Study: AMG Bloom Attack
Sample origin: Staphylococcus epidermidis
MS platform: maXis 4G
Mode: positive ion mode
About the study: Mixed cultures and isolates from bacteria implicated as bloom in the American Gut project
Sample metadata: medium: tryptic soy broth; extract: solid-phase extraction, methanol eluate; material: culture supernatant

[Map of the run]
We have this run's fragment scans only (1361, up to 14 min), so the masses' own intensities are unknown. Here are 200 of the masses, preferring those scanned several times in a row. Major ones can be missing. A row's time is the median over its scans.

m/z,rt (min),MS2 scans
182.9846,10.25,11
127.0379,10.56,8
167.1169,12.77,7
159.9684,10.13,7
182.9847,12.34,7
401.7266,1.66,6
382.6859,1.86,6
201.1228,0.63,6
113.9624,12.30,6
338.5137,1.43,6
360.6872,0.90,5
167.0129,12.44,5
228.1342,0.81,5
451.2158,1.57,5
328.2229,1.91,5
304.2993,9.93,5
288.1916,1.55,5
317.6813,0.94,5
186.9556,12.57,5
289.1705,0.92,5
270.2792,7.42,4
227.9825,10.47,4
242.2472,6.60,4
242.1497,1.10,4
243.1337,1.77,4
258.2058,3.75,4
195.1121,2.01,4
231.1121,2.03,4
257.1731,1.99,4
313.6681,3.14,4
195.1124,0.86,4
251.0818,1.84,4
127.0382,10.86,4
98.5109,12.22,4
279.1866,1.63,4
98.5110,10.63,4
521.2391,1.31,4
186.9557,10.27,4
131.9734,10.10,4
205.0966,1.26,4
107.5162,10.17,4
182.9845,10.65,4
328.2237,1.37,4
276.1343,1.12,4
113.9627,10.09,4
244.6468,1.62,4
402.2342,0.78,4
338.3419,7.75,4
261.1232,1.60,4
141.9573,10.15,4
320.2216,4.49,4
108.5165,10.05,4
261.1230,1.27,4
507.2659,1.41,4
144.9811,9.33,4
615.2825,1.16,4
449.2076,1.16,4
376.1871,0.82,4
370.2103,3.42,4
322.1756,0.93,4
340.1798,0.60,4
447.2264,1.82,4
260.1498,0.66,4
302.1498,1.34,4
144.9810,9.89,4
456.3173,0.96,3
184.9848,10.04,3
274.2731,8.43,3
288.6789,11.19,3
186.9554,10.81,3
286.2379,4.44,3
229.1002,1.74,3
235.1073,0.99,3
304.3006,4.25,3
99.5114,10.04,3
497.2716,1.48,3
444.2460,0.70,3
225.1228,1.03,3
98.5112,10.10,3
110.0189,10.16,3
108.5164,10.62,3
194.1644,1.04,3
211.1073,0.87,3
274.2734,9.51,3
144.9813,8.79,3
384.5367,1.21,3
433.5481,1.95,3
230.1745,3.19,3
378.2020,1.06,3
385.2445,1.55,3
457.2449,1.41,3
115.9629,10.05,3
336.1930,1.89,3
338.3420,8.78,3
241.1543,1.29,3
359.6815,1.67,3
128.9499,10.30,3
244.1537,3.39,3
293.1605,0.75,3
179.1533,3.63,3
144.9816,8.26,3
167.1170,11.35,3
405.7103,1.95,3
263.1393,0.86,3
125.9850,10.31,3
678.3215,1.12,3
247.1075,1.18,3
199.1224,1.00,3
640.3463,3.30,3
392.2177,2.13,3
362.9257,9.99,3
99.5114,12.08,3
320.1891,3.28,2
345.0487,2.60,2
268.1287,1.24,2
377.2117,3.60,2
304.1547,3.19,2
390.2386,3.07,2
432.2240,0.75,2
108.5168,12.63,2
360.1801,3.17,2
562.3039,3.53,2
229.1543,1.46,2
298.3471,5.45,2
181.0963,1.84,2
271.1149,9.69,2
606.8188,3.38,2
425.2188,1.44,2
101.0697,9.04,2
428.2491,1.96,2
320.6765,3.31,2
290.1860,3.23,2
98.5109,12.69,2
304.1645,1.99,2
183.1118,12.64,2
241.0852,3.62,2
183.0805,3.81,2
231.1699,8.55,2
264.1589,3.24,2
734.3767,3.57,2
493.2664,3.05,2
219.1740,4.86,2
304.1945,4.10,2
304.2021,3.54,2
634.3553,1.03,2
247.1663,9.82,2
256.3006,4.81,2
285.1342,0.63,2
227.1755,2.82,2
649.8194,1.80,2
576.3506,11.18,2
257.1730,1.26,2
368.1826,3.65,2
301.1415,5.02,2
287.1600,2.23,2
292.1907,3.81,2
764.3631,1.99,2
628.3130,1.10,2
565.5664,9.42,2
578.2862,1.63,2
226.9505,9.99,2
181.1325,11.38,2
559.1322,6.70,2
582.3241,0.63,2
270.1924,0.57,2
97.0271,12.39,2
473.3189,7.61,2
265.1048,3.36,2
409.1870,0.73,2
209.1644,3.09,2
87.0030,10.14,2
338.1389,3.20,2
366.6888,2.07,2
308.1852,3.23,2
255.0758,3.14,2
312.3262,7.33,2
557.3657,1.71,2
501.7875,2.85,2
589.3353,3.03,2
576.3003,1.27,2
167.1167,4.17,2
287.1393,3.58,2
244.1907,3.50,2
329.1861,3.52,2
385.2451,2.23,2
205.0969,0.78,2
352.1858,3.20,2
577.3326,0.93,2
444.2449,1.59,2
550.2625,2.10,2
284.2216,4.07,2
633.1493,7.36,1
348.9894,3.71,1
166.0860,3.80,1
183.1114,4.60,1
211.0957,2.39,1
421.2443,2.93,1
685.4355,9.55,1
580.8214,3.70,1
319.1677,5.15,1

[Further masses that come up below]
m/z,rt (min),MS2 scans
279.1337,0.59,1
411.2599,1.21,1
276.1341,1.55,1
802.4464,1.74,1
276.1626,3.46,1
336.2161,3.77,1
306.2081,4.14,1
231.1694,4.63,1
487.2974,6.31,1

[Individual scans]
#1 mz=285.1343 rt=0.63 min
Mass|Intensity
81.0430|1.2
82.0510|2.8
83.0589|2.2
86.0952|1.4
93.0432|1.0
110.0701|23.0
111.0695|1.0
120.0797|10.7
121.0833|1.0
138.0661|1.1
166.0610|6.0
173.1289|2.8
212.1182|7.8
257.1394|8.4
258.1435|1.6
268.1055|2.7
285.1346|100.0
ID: Likely CYCLO(-HIS-PHE), O=C1NC(Cc2cnc[nH]2)C(=O)NC1Cc1ccccc1 or a close isomer (C15H16N4O2, [M+H]+).
Annotated peaks: 285.1346: C15H17N4O2+ precursor | 268.1055: C15H14N3O2+ (NH3 lost) | 257.1394: C14H17N4O+ (CO lost) | 166.0610: C7H8N3O2+ | 138.0661: C6H8N3O+ | 120.0797: C8H10N+ | 110.0701: C5H8N3+ | 93.0432: C5H5N2+ | 86.0952: C5H12N+ | 83.0589: C4H7N2+ | 81.0430: C4H5N2+

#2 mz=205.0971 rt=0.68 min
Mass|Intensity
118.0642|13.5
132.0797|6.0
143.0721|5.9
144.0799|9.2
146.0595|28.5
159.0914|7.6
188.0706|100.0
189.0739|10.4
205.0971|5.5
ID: Putatively Tryptophan (C11H12N2O2, [M+H]+): NC(Cc1c[nH]c2ccccc12)C(=O)O Could also be O=C(O)CNCc1c[nH]c2ccccc12.
Annotated peaks: 205.0971: C11H13N2O2+ precursor | 188.0706: C11H10NO2+ (NH3 lost) | 159.0914: C10H11N2+ (CH2O2 lost) | 146.0595: C9H8NO+ (C2H5NO lost) | 144.0799: C10H10N+ (CH3NO2 lost) | 132.0797: C9H10N+ (C2H3NO2 lost) | 118.0642: C8H8N+ (C3H5NO2 lost)

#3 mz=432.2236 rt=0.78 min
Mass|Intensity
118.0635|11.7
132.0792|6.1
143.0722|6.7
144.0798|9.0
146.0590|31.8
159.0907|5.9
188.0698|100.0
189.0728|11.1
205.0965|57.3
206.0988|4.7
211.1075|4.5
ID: [M+H]+ of C21H29N5O5; a weak lead is CC(C)CC(NC(=O)C(N)CC(N)=O)C(=O)NC(Cc1c[nH]c2ccccc12)C(=O)O or something close to it.
Annotated peaks: 211.1075: C10H15N2O3+ | 205.0965: C11H13N2O2+ | 188.0698: C11H10NO2+ | 159.0907: C10H11N2+ | 146.0590: C9H8NO+ | 144.0798: C10H10N+ | 132.0792: C9H10N+ | 118.0635: C8H8N+
Candidates for C21H29N5O5 [M+H]+, with the chance of each: 0.23 CC(C)CC(NC(=O)C(N)CC(N)=O)C(=O)NC(Cc1c[nH]c2ccccc12)C(=O)O | 0.07 CCC(C)C(NC(=O)C(N)CC(N)=O)C(=O)NC(Cc1c[nH]c2ccccc12)C(=O)O | 0.70 other

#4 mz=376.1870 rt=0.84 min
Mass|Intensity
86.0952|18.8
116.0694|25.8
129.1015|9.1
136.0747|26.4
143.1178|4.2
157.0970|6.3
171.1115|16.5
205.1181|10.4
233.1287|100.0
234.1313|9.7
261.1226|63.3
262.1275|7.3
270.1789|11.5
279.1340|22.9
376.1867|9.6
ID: Likely Pro-Tyr-Pro, O=C(NC(Cc1ccc(O)cc1)C(=O)N1CCCC1C(=O)O)C1CCCN1 or a close isomer (C19H25N3O5, [M+H]+).
Annotated peaks: 279.1340: C14H19N2O4+ (C5H7NO lost) | 261.1226: C14H17N2O3+ | 205.1181: C8H17N2O4+ | 171.1115: C8H15N2O2+ | 157.0970: C7H13N2O2+ | 143.1178: C7H15N2O+ | 136.0747: C8H10NO+ | 129.1015: C6H13N2O+ | 116.0694: C5H10NO2+ | 86.0952: C5H12N+

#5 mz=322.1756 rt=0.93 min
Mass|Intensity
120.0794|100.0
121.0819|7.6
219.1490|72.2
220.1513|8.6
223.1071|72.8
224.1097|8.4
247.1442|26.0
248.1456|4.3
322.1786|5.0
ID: Likely Val-Phe-Gly, CC(C)C(N)C(=O)NC(Cc1ccccc1)C(=O)NCC(=O)O or a close isomer (C16H23N3O4, [M+H]+).
Annotated peaks: 247.1442: C14H19N2O2+ (C2H5NO2 lost) | 223.1071: C11H15N2O3+ (C5H9NO lost) | 219.1490: C13H19N2O+ | 120.0794: C8H10N+

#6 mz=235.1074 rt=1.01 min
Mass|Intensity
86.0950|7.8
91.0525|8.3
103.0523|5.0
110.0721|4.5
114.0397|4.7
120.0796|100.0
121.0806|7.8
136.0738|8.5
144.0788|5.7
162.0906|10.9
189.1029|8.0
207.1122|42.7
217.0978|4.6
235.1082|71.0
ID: Likely CYCLO(-PHE-SER), O=C1NC(Cc2ccccc2)C(=O)NC1CO or a close isomer (C12H14N2O3, [M+H]+).
Annotated peaks: 235.1082: C12H15N2O3+ precursor | 217.0978: C12H13N2O2+ (H2O lost) | 207.1122: C11H15N2O2+ (CO lost) | 189.1029: C11H13N2O+ (CH2O2 lost) | 162.0906: C10H12NO+ (C2H3NO2 lost) | 144.0788: C10H10N+ (C2H5NO3 lost) | 136.0738: C8H10NO+ (C4H5NO2 lost) | 120.0796: C8H10N+ | 103.0523: C8H7+ | 91.0525: C7H7+

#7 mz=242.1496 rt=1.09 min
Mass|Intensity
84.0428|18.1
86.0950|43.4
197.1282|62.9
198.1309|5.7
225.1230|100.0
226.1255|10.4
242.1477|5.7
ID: [M+H]+ of C11H19N3O3; a weak lead is CC(C)CC1NC(=O)C(CCC(N)=O)NC1=O or something close to it. Class: Carboxylic acids and derivatives.
Annotated peaks: 242.1477: C11H20N3O3+ precursor | 225.1230: C11H17N2O3+ (NH3 lost) | 197.1282: C10H17N2O2+ (CH3NO lost) | 86.0950: C5H12N+ | 84.0428: C4H6NO+

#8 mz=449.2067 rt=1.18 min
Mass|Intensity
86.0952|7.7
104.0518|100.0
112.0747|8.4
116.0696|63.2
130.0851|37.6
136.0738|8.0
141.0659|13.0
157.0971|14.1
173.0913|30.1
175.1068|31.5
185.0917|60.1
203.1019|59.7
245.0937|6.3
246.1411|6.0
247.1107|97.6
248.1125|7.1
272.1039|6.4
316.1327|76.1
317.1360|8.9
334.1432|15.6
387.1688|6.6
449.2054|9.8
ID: Likely CSCCC(NC(=O)C(NC(=O)C(N)C(C)O)C(C)O)C(=O)N1CCCC1C(=O)O or a close isomer (C18H32N4O7S, [M+H]+). Class: Carboxylic acids and derivatives.
Annotated peaks: 449.2054: C18H33N4O7S+ precursor | 387.1688: C16H27N4O5S+ (C2H6O2 lost) | 272.1039: C11H18N3O3S+ | 247.1107: C10H19N2O3S+ | 246.1411: C10H20N3O4+ | 203.1019: C8H15N2O4+ | 185.0917: C8H13N2O3+ | 175.1068: C7H15N2O3+ | 173.0913: C7H13N2O3+ | 157.0971: C7H13N2O2+ | 141.0659: C6H9N2O2+ | 136.0738: C8H10NO+ | 130.0851: C6H12NO2+ | 116.0696: C5H10NO2+ | 112.0747: C6H10NO+ | 104.0518: C4H10NS+ | 86.0952: C5H12N+

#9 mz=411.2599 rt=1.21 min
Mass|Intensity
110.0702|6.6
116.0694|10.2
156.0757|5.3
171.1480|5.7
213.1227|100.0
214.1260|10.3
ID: Likely CC(C)C(N)C(=O)NC(C(=O)N1CCCC1C(=O)N1CCCC1C(=O)O)C(C)C or a close isomer (C20H34N4O5, [M+H]+). Class: Polypeptides.
Annotated peaks: 213.1227: C10H17N2O3+ | 171.1480: C9H19N2O+ | 156.0757: C6H10N3O2+ | 116.0694: C5H10NO2+ | 110.0702: C5H8N3+

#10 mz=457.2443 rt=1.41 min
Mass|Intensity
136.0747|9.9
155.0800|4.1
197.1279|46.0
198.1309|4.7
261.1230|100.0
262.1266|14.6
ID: [M+H]+ of C24H32N4O5; a weak lead is Mabetailiamide, CC(C)C1NC(=O)C2CCCN2C(=O)C(Cc2ccc(O)cc2)NC(=O)C2CCCN2C1=O or something close to it. Class: Carboxylic acids and derivatives.
Annotated peaks: 197.1279: C10H17N2O2+ | 155.0800: C7H11N2O2+ | 136.0747: C8H10NO+

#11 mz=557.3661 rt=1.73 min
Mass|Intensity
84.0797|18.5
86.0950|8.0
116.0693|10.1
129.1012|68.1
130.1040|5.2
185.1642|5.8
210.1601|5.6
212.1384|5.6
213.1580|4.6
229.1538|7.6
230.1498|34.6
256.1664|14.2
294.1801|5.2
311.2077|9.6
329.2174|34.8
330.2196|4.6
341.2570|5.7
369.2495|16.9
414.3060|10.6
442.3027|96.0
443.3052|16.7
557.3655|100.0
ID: [M+H]+ of C26H48N6O7; a weak lead is CCC(C)C(NC(=O)C(NC(=O)C(CCCCN)NC(=O)C(N)C(C)O)C(C)C)C(=O)N1CCCC1C(=O)O or something close to it.
Annotated peaks: 557.3655: C26H49N6O7+ precursor | 329.2174: C15H29N4O4+ | 311.2077: C15H27N4O3+ | 294.1801: C15H24N3O3+ | 229.1538: C11H21N2O3+ | 213.1580: C11H21N2O2+ | 212.1384: C10H18N3O2+ | 185.1642: C10H21N2O+ | 129.1012: C6H13N2O+ | 116.0693: C5H10NO2+ | 86.0950: C5H12N+ | 84.0797: C5H10N+
Candidates for C26H48N6O7 [M+H]+, with the chance of each: 0.16 CCC(C)C(NC(=O)C(NC(=O)C(CCCCN)NC(=O)C(N)C(C)O)C(C)C)C(=O)N1CCCC1C(=O)O | 0.84 other

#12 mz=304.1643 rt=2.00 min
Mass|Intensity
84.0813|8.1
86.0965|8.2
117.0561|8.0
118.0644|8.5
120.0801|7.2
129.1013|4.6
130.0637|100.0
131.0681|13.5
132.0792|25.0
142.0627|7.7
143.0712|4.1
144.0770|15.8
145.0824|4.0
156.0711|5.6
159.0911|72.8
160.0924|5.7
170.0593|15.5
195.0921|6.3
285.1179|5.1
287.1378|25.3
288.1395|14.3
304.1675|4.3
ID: [M+H]+ of C16H21N3O3; a weak lead is tryptophylvaline, CC(C)C(NC(=O)C(N)Cc1c[nH]c2ccccc12)C(=O)O or something close to it.
Annotated peaks: 287.1378: C16H19N2O3+ (NH3 lost) | 195.0921: C13H11N2+ | 170.0593: C11H8NO+ | 159.0911: C10H11N2+ | 142.0627: C10H8N+ | 132.0792: C9H10N+ | 130.0637: C9H8N+ | 129.1013: C6H13N2O+ | 120.0801: C8H10N+ | 118.0644: C8H8N+ | 86.0965: C5H12N+ | 84.0813: C5H10N+

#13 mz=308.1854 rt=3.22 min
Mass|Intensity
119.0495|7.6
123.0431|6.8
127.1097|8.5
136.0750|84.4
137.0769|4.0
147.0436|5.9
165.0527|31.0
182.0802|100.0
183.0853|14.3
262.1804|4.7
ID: Neutral formula C17H25NO4 ([M+H]+); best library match Tyr-C8:0, SMILES CCCCCCCC(=O)NC(Cc1ccc(O)cc1)C(=O)O.
Annotated peaks: 262.1804: C16H24NO2+ (CH2O2 lost) | 182.0802: C9H12NO3+ (piece *NC(Cc1ccc(O)cc1)C(=O)O) | 165.0527: C9H9O3+ (piece *C(Cc1ccc(O)cc1)C(=O)O) | 147.0436: C9H7O2+ | 136.0750: C8H10NO+ tyrosine immonium | 127.1097: C8H15O+ (piece *C(=O)CCCCCCC) | 123.0431: C7H7O2+ | 119.0495: C8H7O+

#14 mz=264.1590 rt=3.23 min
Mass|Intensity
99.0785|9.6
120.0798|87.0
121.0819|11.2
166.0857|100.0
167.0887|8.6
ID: Putatively Phe-C6:0 (C15H21NO3, [M+H]+): CCCCCC(=O)NC(Cc1ccccc1)C(=O)O.
Annotated peaks: 166.0857: C9H12NO2+ (piece *NC(Cc1ccccc1)C(=O)O) | 120.0798: C8H10N+ phenylalanine immonium | 99.0785: C6H11O+ (piece *C(=O)CCCCC)

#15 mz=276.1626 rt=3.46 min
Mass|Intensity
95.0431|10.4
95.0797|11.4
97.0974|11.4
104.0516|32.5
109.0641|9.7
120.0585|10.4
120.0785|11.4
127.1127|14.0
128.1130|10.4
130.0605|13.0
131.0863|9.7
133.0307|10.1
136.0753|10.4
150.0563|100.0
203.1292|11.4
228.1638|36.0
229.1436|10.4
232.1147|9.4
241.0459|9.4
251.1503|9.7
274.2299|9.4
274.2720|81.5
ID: Tentatively Met-C8:0, CCCCCCCC(=O)NC(CCSC)C(=O)O (C13H25NO3S, [M+H]+).

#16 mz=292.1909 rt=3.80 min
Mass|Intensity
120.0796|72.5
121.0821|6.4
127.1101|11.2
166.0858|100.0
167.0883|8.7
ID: C17H25NO3, seen as [M+H]+. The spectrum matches Phe-C8:0, CCCCCCCC(=O)NC(Cc1ccccc1)C(=O)O (MSI level 2).
Annotated peaks: 166.0858: C9H12NO2+ (piece *NC(Cc1ccccc1)C(=O)O) | 127.1101: C8H15O+ (piece *C(=O)CCCCCCC) | 120.0796: C8H10N+ phenylalanine immonium

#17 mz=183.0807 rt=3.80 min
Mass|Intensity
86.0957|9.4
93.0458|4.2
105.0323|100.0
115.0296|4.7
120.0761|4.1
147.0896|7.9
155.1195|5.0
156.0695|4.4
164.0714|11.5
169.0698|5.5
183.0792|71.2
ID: Tentatively Benzophenone, O=C(c1ccccc1)c1ccccc1 (C13H10O, [M+H]+).
Annotated peaks: 183.0792: C13H11O+ precursor | 105.0323: C7H5O+ (C6H6 lost)
Candidates for C13H10O [M+H]+, with the chance of each: 0.58 Benzophenone, O=C(c1ccccc1)c1ccccc1 | 0.42 other

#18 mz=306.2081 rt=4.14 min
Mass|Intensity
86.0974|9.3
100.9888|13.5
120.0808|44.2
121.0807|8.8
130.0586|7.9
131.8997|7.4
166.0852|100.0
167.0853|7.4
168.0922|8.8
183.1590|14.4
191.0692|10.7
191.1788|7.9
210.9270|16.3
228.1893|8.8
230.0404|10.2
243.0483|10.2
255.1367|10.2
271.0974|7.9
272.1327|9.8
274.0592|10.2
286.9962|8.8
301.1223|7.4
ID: Likely Phe-C9:0, CCCCCCCCC(=O)NC(Cc1ccccc1)C(=O)O or a close isomer (C18H27NO3, [M+H]+). Class: Carboxylic acids and derivatives.
Annotated peaks: 191.1788: C14H23+ | 191.0692: C11H11O3+ | 167.0853: C13H11+ | 166.0852: C9H12NO2+ | 120.0808: C8H10N+ | 86.0974: C5H12N+
Candidates for C18H27NO3 [M+H]+, with the chance of each: 0.39 Phe-C9:0, CCCCCCCCC(=O)NC(Cc1ccccc1)C(=O)O | 0.28 N-(7-methyl)octanoyl phenylalanine, CC(C)CCCCCC(=O)NC(Cc1ccccc1)C(=O)O | 0.33 other

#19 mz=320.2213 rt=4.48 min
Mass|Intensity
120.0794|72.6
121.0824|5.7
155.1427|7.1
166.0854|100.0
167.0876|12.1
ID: Putatively Phe-C10:0 (C19H29NO3, [M+H]+): CCCCCCCCCC(=O)NC(Cc1ccccc1)C(=O)O.
Annotated peaks: 166.0854: C9H12NO2+ (piece *NC(Cc1ccccc1)C(=O)O) | 155.1427: C10H19O+ (piece *C(=O)CCCCCCCCC) | 120.0794: C8H10N+ phenylalanine immonium

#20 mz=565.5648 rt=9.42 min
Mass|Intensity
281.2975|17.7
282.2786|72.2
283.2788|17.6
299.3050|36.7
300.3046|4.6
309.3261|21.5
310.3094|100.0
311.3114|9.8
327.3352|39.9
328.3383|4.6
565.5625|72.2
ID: Likely N-[2-(hexadecanoylamino)ethyl]octadecanamide, CCCCCCCCCCCCCCCCCC(=O)NCCNC(=O)CCCCCCCCCCCCCCC or a close isomer (C36H72N2O2, [M+H]+).
Annotated peaks: 565.5625: C36H73N2O2+ precursor | 327.3352: C20H43N2O+ | 310.3094: C20H40NO+ | 309.3261: C20H41N2+ | 299.3050: C18H39N2O+ | 282.2786: C18H36NO+

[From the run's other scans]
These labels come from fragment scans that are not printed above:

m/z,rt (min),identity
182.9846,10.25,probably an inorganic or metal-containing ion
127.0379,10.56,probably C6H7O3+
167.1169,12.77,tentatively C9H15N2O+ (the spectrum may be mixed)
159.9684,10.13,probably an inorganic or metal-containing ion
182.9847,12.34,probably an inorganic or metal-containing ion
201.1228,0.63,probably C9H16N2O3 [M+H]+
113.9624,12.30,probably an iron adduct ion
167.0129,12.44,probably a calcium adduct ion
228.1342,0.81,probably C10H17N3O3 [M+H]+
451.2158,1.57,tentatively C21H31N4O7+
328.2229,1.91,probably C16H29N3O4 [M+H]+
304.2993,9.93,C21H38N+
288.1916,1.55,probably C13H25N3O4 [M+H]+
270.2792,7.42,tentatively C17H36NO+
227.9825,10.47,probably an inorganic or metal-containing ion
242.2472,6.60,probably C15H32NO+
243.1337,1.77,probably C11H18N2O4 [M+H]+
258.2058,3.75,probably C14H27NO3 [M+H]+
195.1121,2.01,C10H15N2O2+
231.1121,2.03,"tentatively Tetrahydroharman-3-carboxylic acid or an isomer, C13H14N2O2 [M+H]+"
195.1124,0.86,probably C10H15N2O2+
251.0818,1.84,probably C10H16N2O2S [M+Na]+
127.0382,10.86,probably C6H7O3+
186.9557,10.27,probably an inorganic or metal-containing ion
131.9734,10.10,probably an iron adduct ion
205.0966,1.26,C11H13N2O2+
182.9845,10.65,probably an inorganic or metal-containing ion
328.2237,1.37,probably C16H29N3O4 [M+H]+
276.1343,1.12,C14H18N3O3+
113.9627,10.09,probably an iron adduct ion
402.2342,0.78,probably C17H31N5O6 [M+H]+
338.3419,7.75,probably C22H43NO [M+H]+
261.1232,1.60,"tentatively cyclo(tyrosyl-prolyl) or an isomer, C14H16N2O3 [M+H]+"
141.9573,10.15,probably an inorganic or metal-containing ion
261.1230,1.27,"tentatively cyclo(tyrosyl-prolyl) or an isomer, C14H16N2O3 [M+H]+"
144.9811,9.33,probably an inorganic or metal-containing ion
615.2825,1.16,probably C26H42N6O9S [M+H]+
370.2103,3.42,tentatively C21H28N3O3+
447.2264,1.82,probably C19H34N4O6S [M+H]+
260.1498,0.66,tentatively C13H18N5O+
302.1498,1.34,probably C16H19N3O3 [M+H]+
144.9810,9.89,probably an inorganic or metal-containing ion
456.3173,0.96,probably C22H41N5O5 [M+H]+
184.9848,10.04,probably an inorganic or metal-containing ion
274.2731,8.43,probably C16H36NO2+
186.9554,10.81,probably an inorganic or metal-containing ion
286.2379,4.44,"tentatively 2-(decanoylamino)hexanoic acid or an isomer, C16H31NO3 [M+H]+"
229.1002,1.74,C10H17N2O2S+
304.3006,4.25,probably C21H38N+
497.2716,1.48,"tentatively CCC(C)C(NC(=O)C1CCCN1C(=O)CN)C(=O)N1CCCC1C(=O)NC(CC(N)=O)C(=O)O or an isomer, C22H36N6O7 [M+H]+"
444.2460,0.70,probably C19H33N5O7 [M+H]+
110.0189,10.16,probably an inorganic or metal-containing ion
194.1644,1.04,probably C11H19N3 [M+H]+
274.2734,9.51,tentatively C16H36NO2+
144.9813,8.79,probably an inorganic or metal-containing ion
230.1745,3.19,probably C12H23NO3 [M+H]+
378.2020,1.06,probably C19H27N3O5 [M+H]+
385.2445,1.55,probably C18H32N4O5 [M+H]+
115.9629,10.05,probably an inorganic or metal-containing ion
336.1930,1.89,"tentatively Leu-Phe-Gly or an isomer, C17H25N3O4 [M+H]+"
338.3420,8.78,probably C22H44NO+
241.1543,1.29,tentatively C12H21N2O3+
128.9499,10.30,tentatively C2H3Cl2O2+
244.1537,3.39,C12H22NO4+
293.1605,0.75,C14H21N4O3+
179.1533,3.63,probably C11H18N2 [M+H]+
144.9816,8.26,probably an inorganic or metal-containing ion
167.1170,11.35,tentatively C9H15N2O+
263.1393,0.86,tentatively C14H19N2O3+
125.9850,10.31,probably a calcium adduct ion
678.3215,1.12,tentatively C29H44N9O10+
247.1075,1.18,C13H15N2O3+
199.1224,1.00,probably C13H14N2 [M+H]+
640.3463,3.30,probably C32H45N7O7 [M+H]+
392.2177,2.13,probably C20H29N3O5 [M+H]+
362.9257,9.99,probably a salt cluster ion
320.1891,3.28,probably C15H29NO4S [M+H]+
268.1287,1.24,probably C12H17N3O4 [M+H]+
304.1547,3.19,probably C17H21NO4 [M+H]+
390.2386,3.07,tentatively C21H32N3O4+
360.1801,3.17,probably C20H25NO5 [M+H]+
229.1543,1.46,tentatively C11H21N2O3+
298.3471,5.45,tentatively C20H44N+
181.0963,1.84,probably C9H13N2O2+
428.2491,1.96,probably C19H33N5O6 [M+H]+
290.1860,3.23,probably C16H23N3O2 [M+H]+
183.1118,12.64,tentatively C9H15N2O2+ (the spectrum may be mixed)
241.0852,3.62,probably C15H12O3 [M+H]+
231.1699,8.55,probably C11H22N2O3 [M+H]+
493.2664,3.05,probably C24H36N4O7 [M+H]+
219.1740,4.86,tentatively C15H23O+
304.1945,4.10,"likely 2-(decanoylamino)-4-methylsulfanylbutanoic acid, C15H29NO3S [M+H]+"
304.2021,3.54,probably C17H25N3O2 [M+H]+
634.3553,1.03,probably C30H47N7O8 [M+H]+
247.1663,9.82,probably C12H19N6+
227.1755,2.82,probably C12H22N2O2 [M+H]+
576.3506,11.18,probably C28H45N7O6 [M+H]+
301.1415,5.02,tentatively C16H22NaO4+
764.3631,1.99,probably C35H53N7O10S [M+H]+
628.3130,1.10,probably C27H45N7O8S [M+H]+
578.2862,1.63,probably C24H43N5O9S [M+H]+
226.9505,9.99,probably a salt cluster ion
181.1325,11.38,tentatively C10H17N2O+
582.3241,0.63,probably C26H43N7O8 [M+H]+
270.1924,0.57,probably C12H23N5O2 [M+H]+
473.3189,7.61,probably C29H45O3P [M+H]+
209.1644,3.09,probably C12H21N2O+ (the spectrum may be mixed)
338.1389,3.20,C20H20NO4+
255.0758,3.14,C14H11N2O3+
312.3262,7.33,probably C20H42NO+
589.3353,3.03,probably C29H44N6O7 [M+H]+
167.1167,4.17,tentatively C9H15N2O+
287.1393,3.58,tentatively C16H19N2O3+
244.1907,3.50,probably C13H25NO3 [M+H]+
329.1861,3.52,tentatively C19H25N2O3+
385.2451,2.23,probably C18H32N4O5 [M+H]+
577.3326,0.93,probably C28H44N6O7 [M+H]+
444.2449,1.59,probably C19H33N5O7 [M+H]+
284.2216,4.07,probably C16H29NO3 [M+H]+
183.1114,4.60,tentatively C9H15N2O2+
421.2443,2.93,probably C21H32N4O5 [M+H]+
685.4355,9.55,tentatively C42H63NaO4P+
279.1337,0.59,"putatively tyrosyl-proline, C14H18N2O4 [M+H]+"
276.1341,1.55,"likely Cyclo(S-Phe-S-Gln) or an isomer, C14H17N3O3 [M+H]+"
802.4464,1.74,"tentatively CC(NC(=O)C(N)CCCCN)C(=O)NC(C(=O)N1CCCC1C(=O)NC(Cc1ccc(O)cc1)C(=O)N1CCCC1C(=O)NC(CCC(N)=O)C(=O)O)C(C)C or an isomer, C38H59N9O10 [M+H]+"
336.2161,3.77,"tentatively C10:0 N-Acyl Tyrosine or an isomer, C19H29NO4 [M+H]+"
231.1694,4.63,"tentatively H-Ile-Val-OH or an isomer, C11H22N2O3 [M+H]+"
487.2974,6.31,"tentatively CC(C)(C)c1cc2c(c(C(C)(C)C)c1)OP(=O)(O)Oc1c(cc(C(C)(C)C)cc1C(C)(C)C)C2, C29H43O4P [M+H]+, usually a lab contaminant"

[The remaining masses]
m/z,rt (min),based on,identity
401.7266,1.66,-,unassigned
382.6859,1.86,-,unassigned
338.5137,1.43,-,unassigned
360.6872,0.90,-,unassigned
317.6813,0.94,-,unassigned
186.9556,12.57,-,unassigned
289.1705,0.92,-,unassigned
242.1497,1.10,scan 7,"tentatively CC(C)CC1NC(=O)C(CCC(N)=O)NC1=O or an isomer, C11H19N3O3 [M+H]+"
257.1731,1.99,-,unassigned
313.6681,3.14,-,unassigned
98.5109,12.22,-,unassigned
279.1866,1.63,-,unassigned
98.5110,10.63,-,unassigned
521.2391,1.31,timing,probably [2M+H]+ of the molecule that gives 261.1230 (tentatively cyclo(tyrosyl-prolyl) or an isomer)
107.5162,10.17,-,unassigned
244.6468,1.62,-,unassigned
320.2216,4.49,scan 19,"putatively Phe-C10:0, C19H29NO3 [M+H]+"
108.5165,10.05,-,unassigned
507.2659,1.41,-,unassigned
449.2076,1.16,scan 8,"likely CSCCC(NC(=O)C(NC(=O)C(N)C(C)O)C(C)O)C(=O)N1CCCC1C(=O)O or an isomer, C18H32N4O7S [M+H]+"
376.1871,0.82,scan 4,"likely Pro-Tyr-Pro or an isomer, C19H25N3O5 [M+H]+"
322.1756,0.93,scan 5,"likely Val-Phe-Gly or an isomer, C16H23N3O4 [M+H]+"
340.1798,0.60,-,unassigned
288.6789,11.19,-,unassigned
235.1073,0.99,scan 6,"likely CYCLO(-PHE-SER) or an isomer, C12H14N2O3 [M+H]+"
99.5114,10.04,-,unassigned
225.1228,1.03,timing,probably [M+H-NH3]+ of the molecule that gives 242.1497 (tentatively CC(C)CC1NC(=O)C(CCC(N)=O)NC1=O or an isomer)
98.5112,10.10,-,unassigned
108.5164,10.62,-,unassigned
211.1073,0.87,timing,probably [M+H-NH3]+ of the molecule that gives 228.1342 (C10H17N3O3)
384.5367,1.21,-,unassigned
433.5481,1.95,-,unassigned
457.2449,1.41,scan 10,"tentatively Mabetailiamide or an isomer, C24H32N4O5 [M+H]+"
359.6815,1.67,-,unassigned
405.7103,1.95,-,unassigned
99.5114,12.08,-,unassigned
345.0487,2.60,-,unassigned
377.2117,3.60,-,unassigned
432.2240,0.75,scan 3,"tentatively CC(C)CC(NC(=O)C(N)CC(N)=O)C(=O)NC(Cc1c[nH]c2ccccc12)C(=O)O or an isomer, C21H29N5O5 [M+H]+"
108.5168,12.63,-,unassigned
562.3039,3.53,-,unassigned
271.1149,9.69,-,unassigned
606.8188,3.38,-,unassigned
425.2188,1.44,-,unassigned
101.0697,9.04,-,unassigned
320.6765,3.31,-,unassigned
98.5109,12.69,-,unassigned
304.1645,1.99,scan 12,"tentatively tryptophylvaline or an isomer, C16H21N3O3 [M+H]+"
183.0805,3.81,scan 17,"tentatively Benzophenone, C13H10O [M+H]+, usually a lab contaminant"
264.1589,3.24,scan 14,"putatively Phe-C6:0, C15H21NO3 [M+H]+"
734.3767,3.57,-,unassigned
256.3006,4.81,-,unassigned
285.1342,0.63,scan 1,"likely CYCLO(-HIS-PHE) or an isomer, C15H16N4O2 [M+H]+"
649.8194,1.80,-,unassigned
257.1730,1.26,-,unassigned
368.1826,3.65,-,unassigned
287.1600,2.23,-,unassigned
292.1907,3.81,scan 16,"putatively Phe-C8:0, C17H25NO3 [M+H]+"
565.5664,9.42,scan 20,"likely N-[2-(hexadecanoylamino)ethyl]octadecanamide or an isomer, C36H72N2O2 [M+H]+, usually a lab contaminant"
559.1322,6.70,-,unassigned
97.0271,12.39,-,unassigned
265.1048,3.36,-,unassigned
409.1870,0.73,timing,probably [2M+H]+ of the molecule that gives 205.0969 (putatively Tryptophan or an isomer)
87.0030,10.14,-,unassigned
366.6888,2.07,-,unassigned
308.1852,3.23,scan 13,"putatively Tyr-C8:0, C17H25NO4 [M+H]+"
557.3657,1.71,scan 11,"tentatively CCC(C)C(NC(=O)C(NC(=O)C(CCCCN)NC(=O)C(N)C(C)O)C(C)C)C(=O)N1CCCC1C(=O)O or an isomer, C26H48N6O7 [M+H]+"
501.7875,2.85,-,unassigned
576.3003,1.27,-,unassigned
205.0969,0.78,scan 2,"putatively Tryptophan or an isomer, C11H12N2O2 [M+H]+"
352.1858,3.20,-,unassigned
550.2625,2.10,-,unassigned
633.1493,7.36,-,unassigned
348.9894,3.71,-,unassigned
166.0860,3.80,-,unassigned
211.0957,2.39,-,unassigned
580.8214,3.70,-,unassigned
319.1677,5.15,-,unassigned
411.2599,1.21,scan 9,"likely CC(C)C(N)C(=O)NC(C(=O)N1CCCC1C(=O)N1CCCC1C(=O)O)C(C)C or an isomer, C20H34N4O5 [M+H]+"
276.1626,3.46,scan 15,"tentatively Met-C8:0, C13H25NO3S [M+H]+"
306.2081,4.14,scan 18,"likely Phe-C9:0 or an isomer, C18H27NO3 [M+H]+"

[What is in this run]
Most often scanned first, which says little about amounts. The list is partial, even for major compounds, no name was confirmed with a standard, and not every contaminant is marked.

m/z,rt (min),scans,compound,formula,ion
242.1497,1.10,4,tentatively CC(C)CC1NC(=O)C(CCC(N)=O)NC1=O or an isomer,C11H19N3O3,[M+H]+
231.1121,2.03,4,tentatively Tetrahydroharman-3-carboxylic acid or an isomer,C13H14N2O2,[M+H]+
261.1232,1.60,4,tentatively cyclo(tyrosyl-prolyl) or an isomer,C14H16N2O3,[M+H]+
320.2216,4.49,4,putatively Phe-C10:0,C19H29NO3,[M+H]+
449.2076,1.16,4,likely CSCCC(NC(=O)C(NC(=O)C(N)C(C)O)C(C)O)C(=O)N1CCCC1C(=O)O or an isomer,C18H32N4O7S,[M+H]+
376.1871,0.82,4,likely Pro-Tyr-Pro or an isomer,C19H25N3O5,[M+H]+
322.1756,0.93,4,likely Val-Phe-Gly or an isomer,C16H23N3O4,[M+H]+
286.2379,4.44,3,tentatively 2-(decanoylamino)hexanoic acid or an isomer,C16H31NO3,[M+H]+
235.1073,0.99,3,likely CYCLO(-PHE-SER) or an isomer,C12H14N2O3,[M+H]+
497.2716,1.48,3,tentatively CCC(C)C(NC(=O)C1CCCN1C(=O)CN)C(=O)N1CCCC1C(=O)NC(CC(N)=O)C(=O)O or an isomer,C22H36N6O7,[M+H]+
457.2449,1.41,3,tentatively Mabetailiamide or an isomer,C24H32N4O5,[M+H]+
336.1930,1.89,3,tentatively Leu-Phe-Gly or an isomer,C17H25N3O4,[M+H]+
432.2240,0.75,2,tentatively CC(C)CC(NC(=O)C(N)CC(N)=O)C(=O)NC(Cc1c[nH]c2ccccc12)C(=O)O or an isomer,C21H29N5O5,[M+H]+
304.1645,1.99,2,tentatively tryptophylvaline or an isomer,C16H21N3O3,[M+H]+
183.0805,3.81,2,"tentatively Benzophenone, usually a lab contaminant",C13H10O,[M+H]+
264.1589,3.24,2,putatively Phe-C6:0,C15H21NO3,[M+H]+
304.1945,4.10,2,likely 2-(decanoylamino)-4-methylsulfanylbutanoic acid,C15H29NO3S,[M+H]+
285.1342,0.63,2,likely CYCLO(-HIS-PHE) or an isomer,C15H16N4O2,[M+H]+
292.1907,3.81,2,putatively Phe-C8:0,C17H25NO3,[M+H]+
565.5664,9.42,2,"likely N-[2-(hexadecanoylamino)ethyl]octadecanamide or an isomer, usually a lab contaminant",C36H72N2O2,[M+H]+
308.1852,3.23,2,putatively Tyr-C8:0,C17H25NO4,[M+H]+
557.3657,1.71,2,tentatively CCC(C)C(NC(=O)C(NC(=O)C(CCCCN)NC(=O)C(N)C(C)O)C(C)C)C(=O)N1CCCC1C(=O)O or an isomer,C26H48N6O7,[M+H]+
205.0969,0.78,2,putatively Tryptophan or an isomer,C11H12N2O2,[M+H]+
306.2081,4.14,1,likely Phe-C9:0 or an isomer,C18H27NO3,[M+H]+
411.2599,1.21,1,likely CC(C)C(N)C(=O)NC(C(=O)N1CCCC1C(=O)N1CCCC1C(=O)O)C(C)C or an isomer,C20H34N4O5,[M+H]+
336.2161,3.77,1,tentatively C10:0 N-Acyl Tyrosine or an isomer,C19H29NO4,[M+H]+
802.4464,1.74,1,tentatively CC(NC(=O)C(N)CCCCN)C(=O)NC(C(=O)N1CCCC1C(=O)NC(Cc1ccc(O)cc1)C(=O)N1CCCC1C(=O)NC(CCC(N)=O)C(=O)O)C(C)C or an isomer,C38H59N9O10,[M+H]+
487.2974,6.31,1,"tentatively CC(C)(C)c1cc2c(c(C(C)(C)C)c1)OP(=O)(O)Oc1c(cc(C(C)(C)C)cc1C(C)(C)C)C2, usually a lab contaminant",C29H43O4P,[M+H]+
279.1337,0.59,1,putatively tyrosyl-proline,C14H18N2O4,[M+H]+
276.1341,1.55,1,likely Cyclo(S-Phe-S-Gln) or an isomer,C14H17N3O3,[M+H]+
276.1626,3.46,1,tentatively Met-C8:0,C13H25NO3S,[M+H]+
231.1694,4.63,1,tentatively H-Ile-Val-OH or an isomer,C11H22N2O3,[M+H]+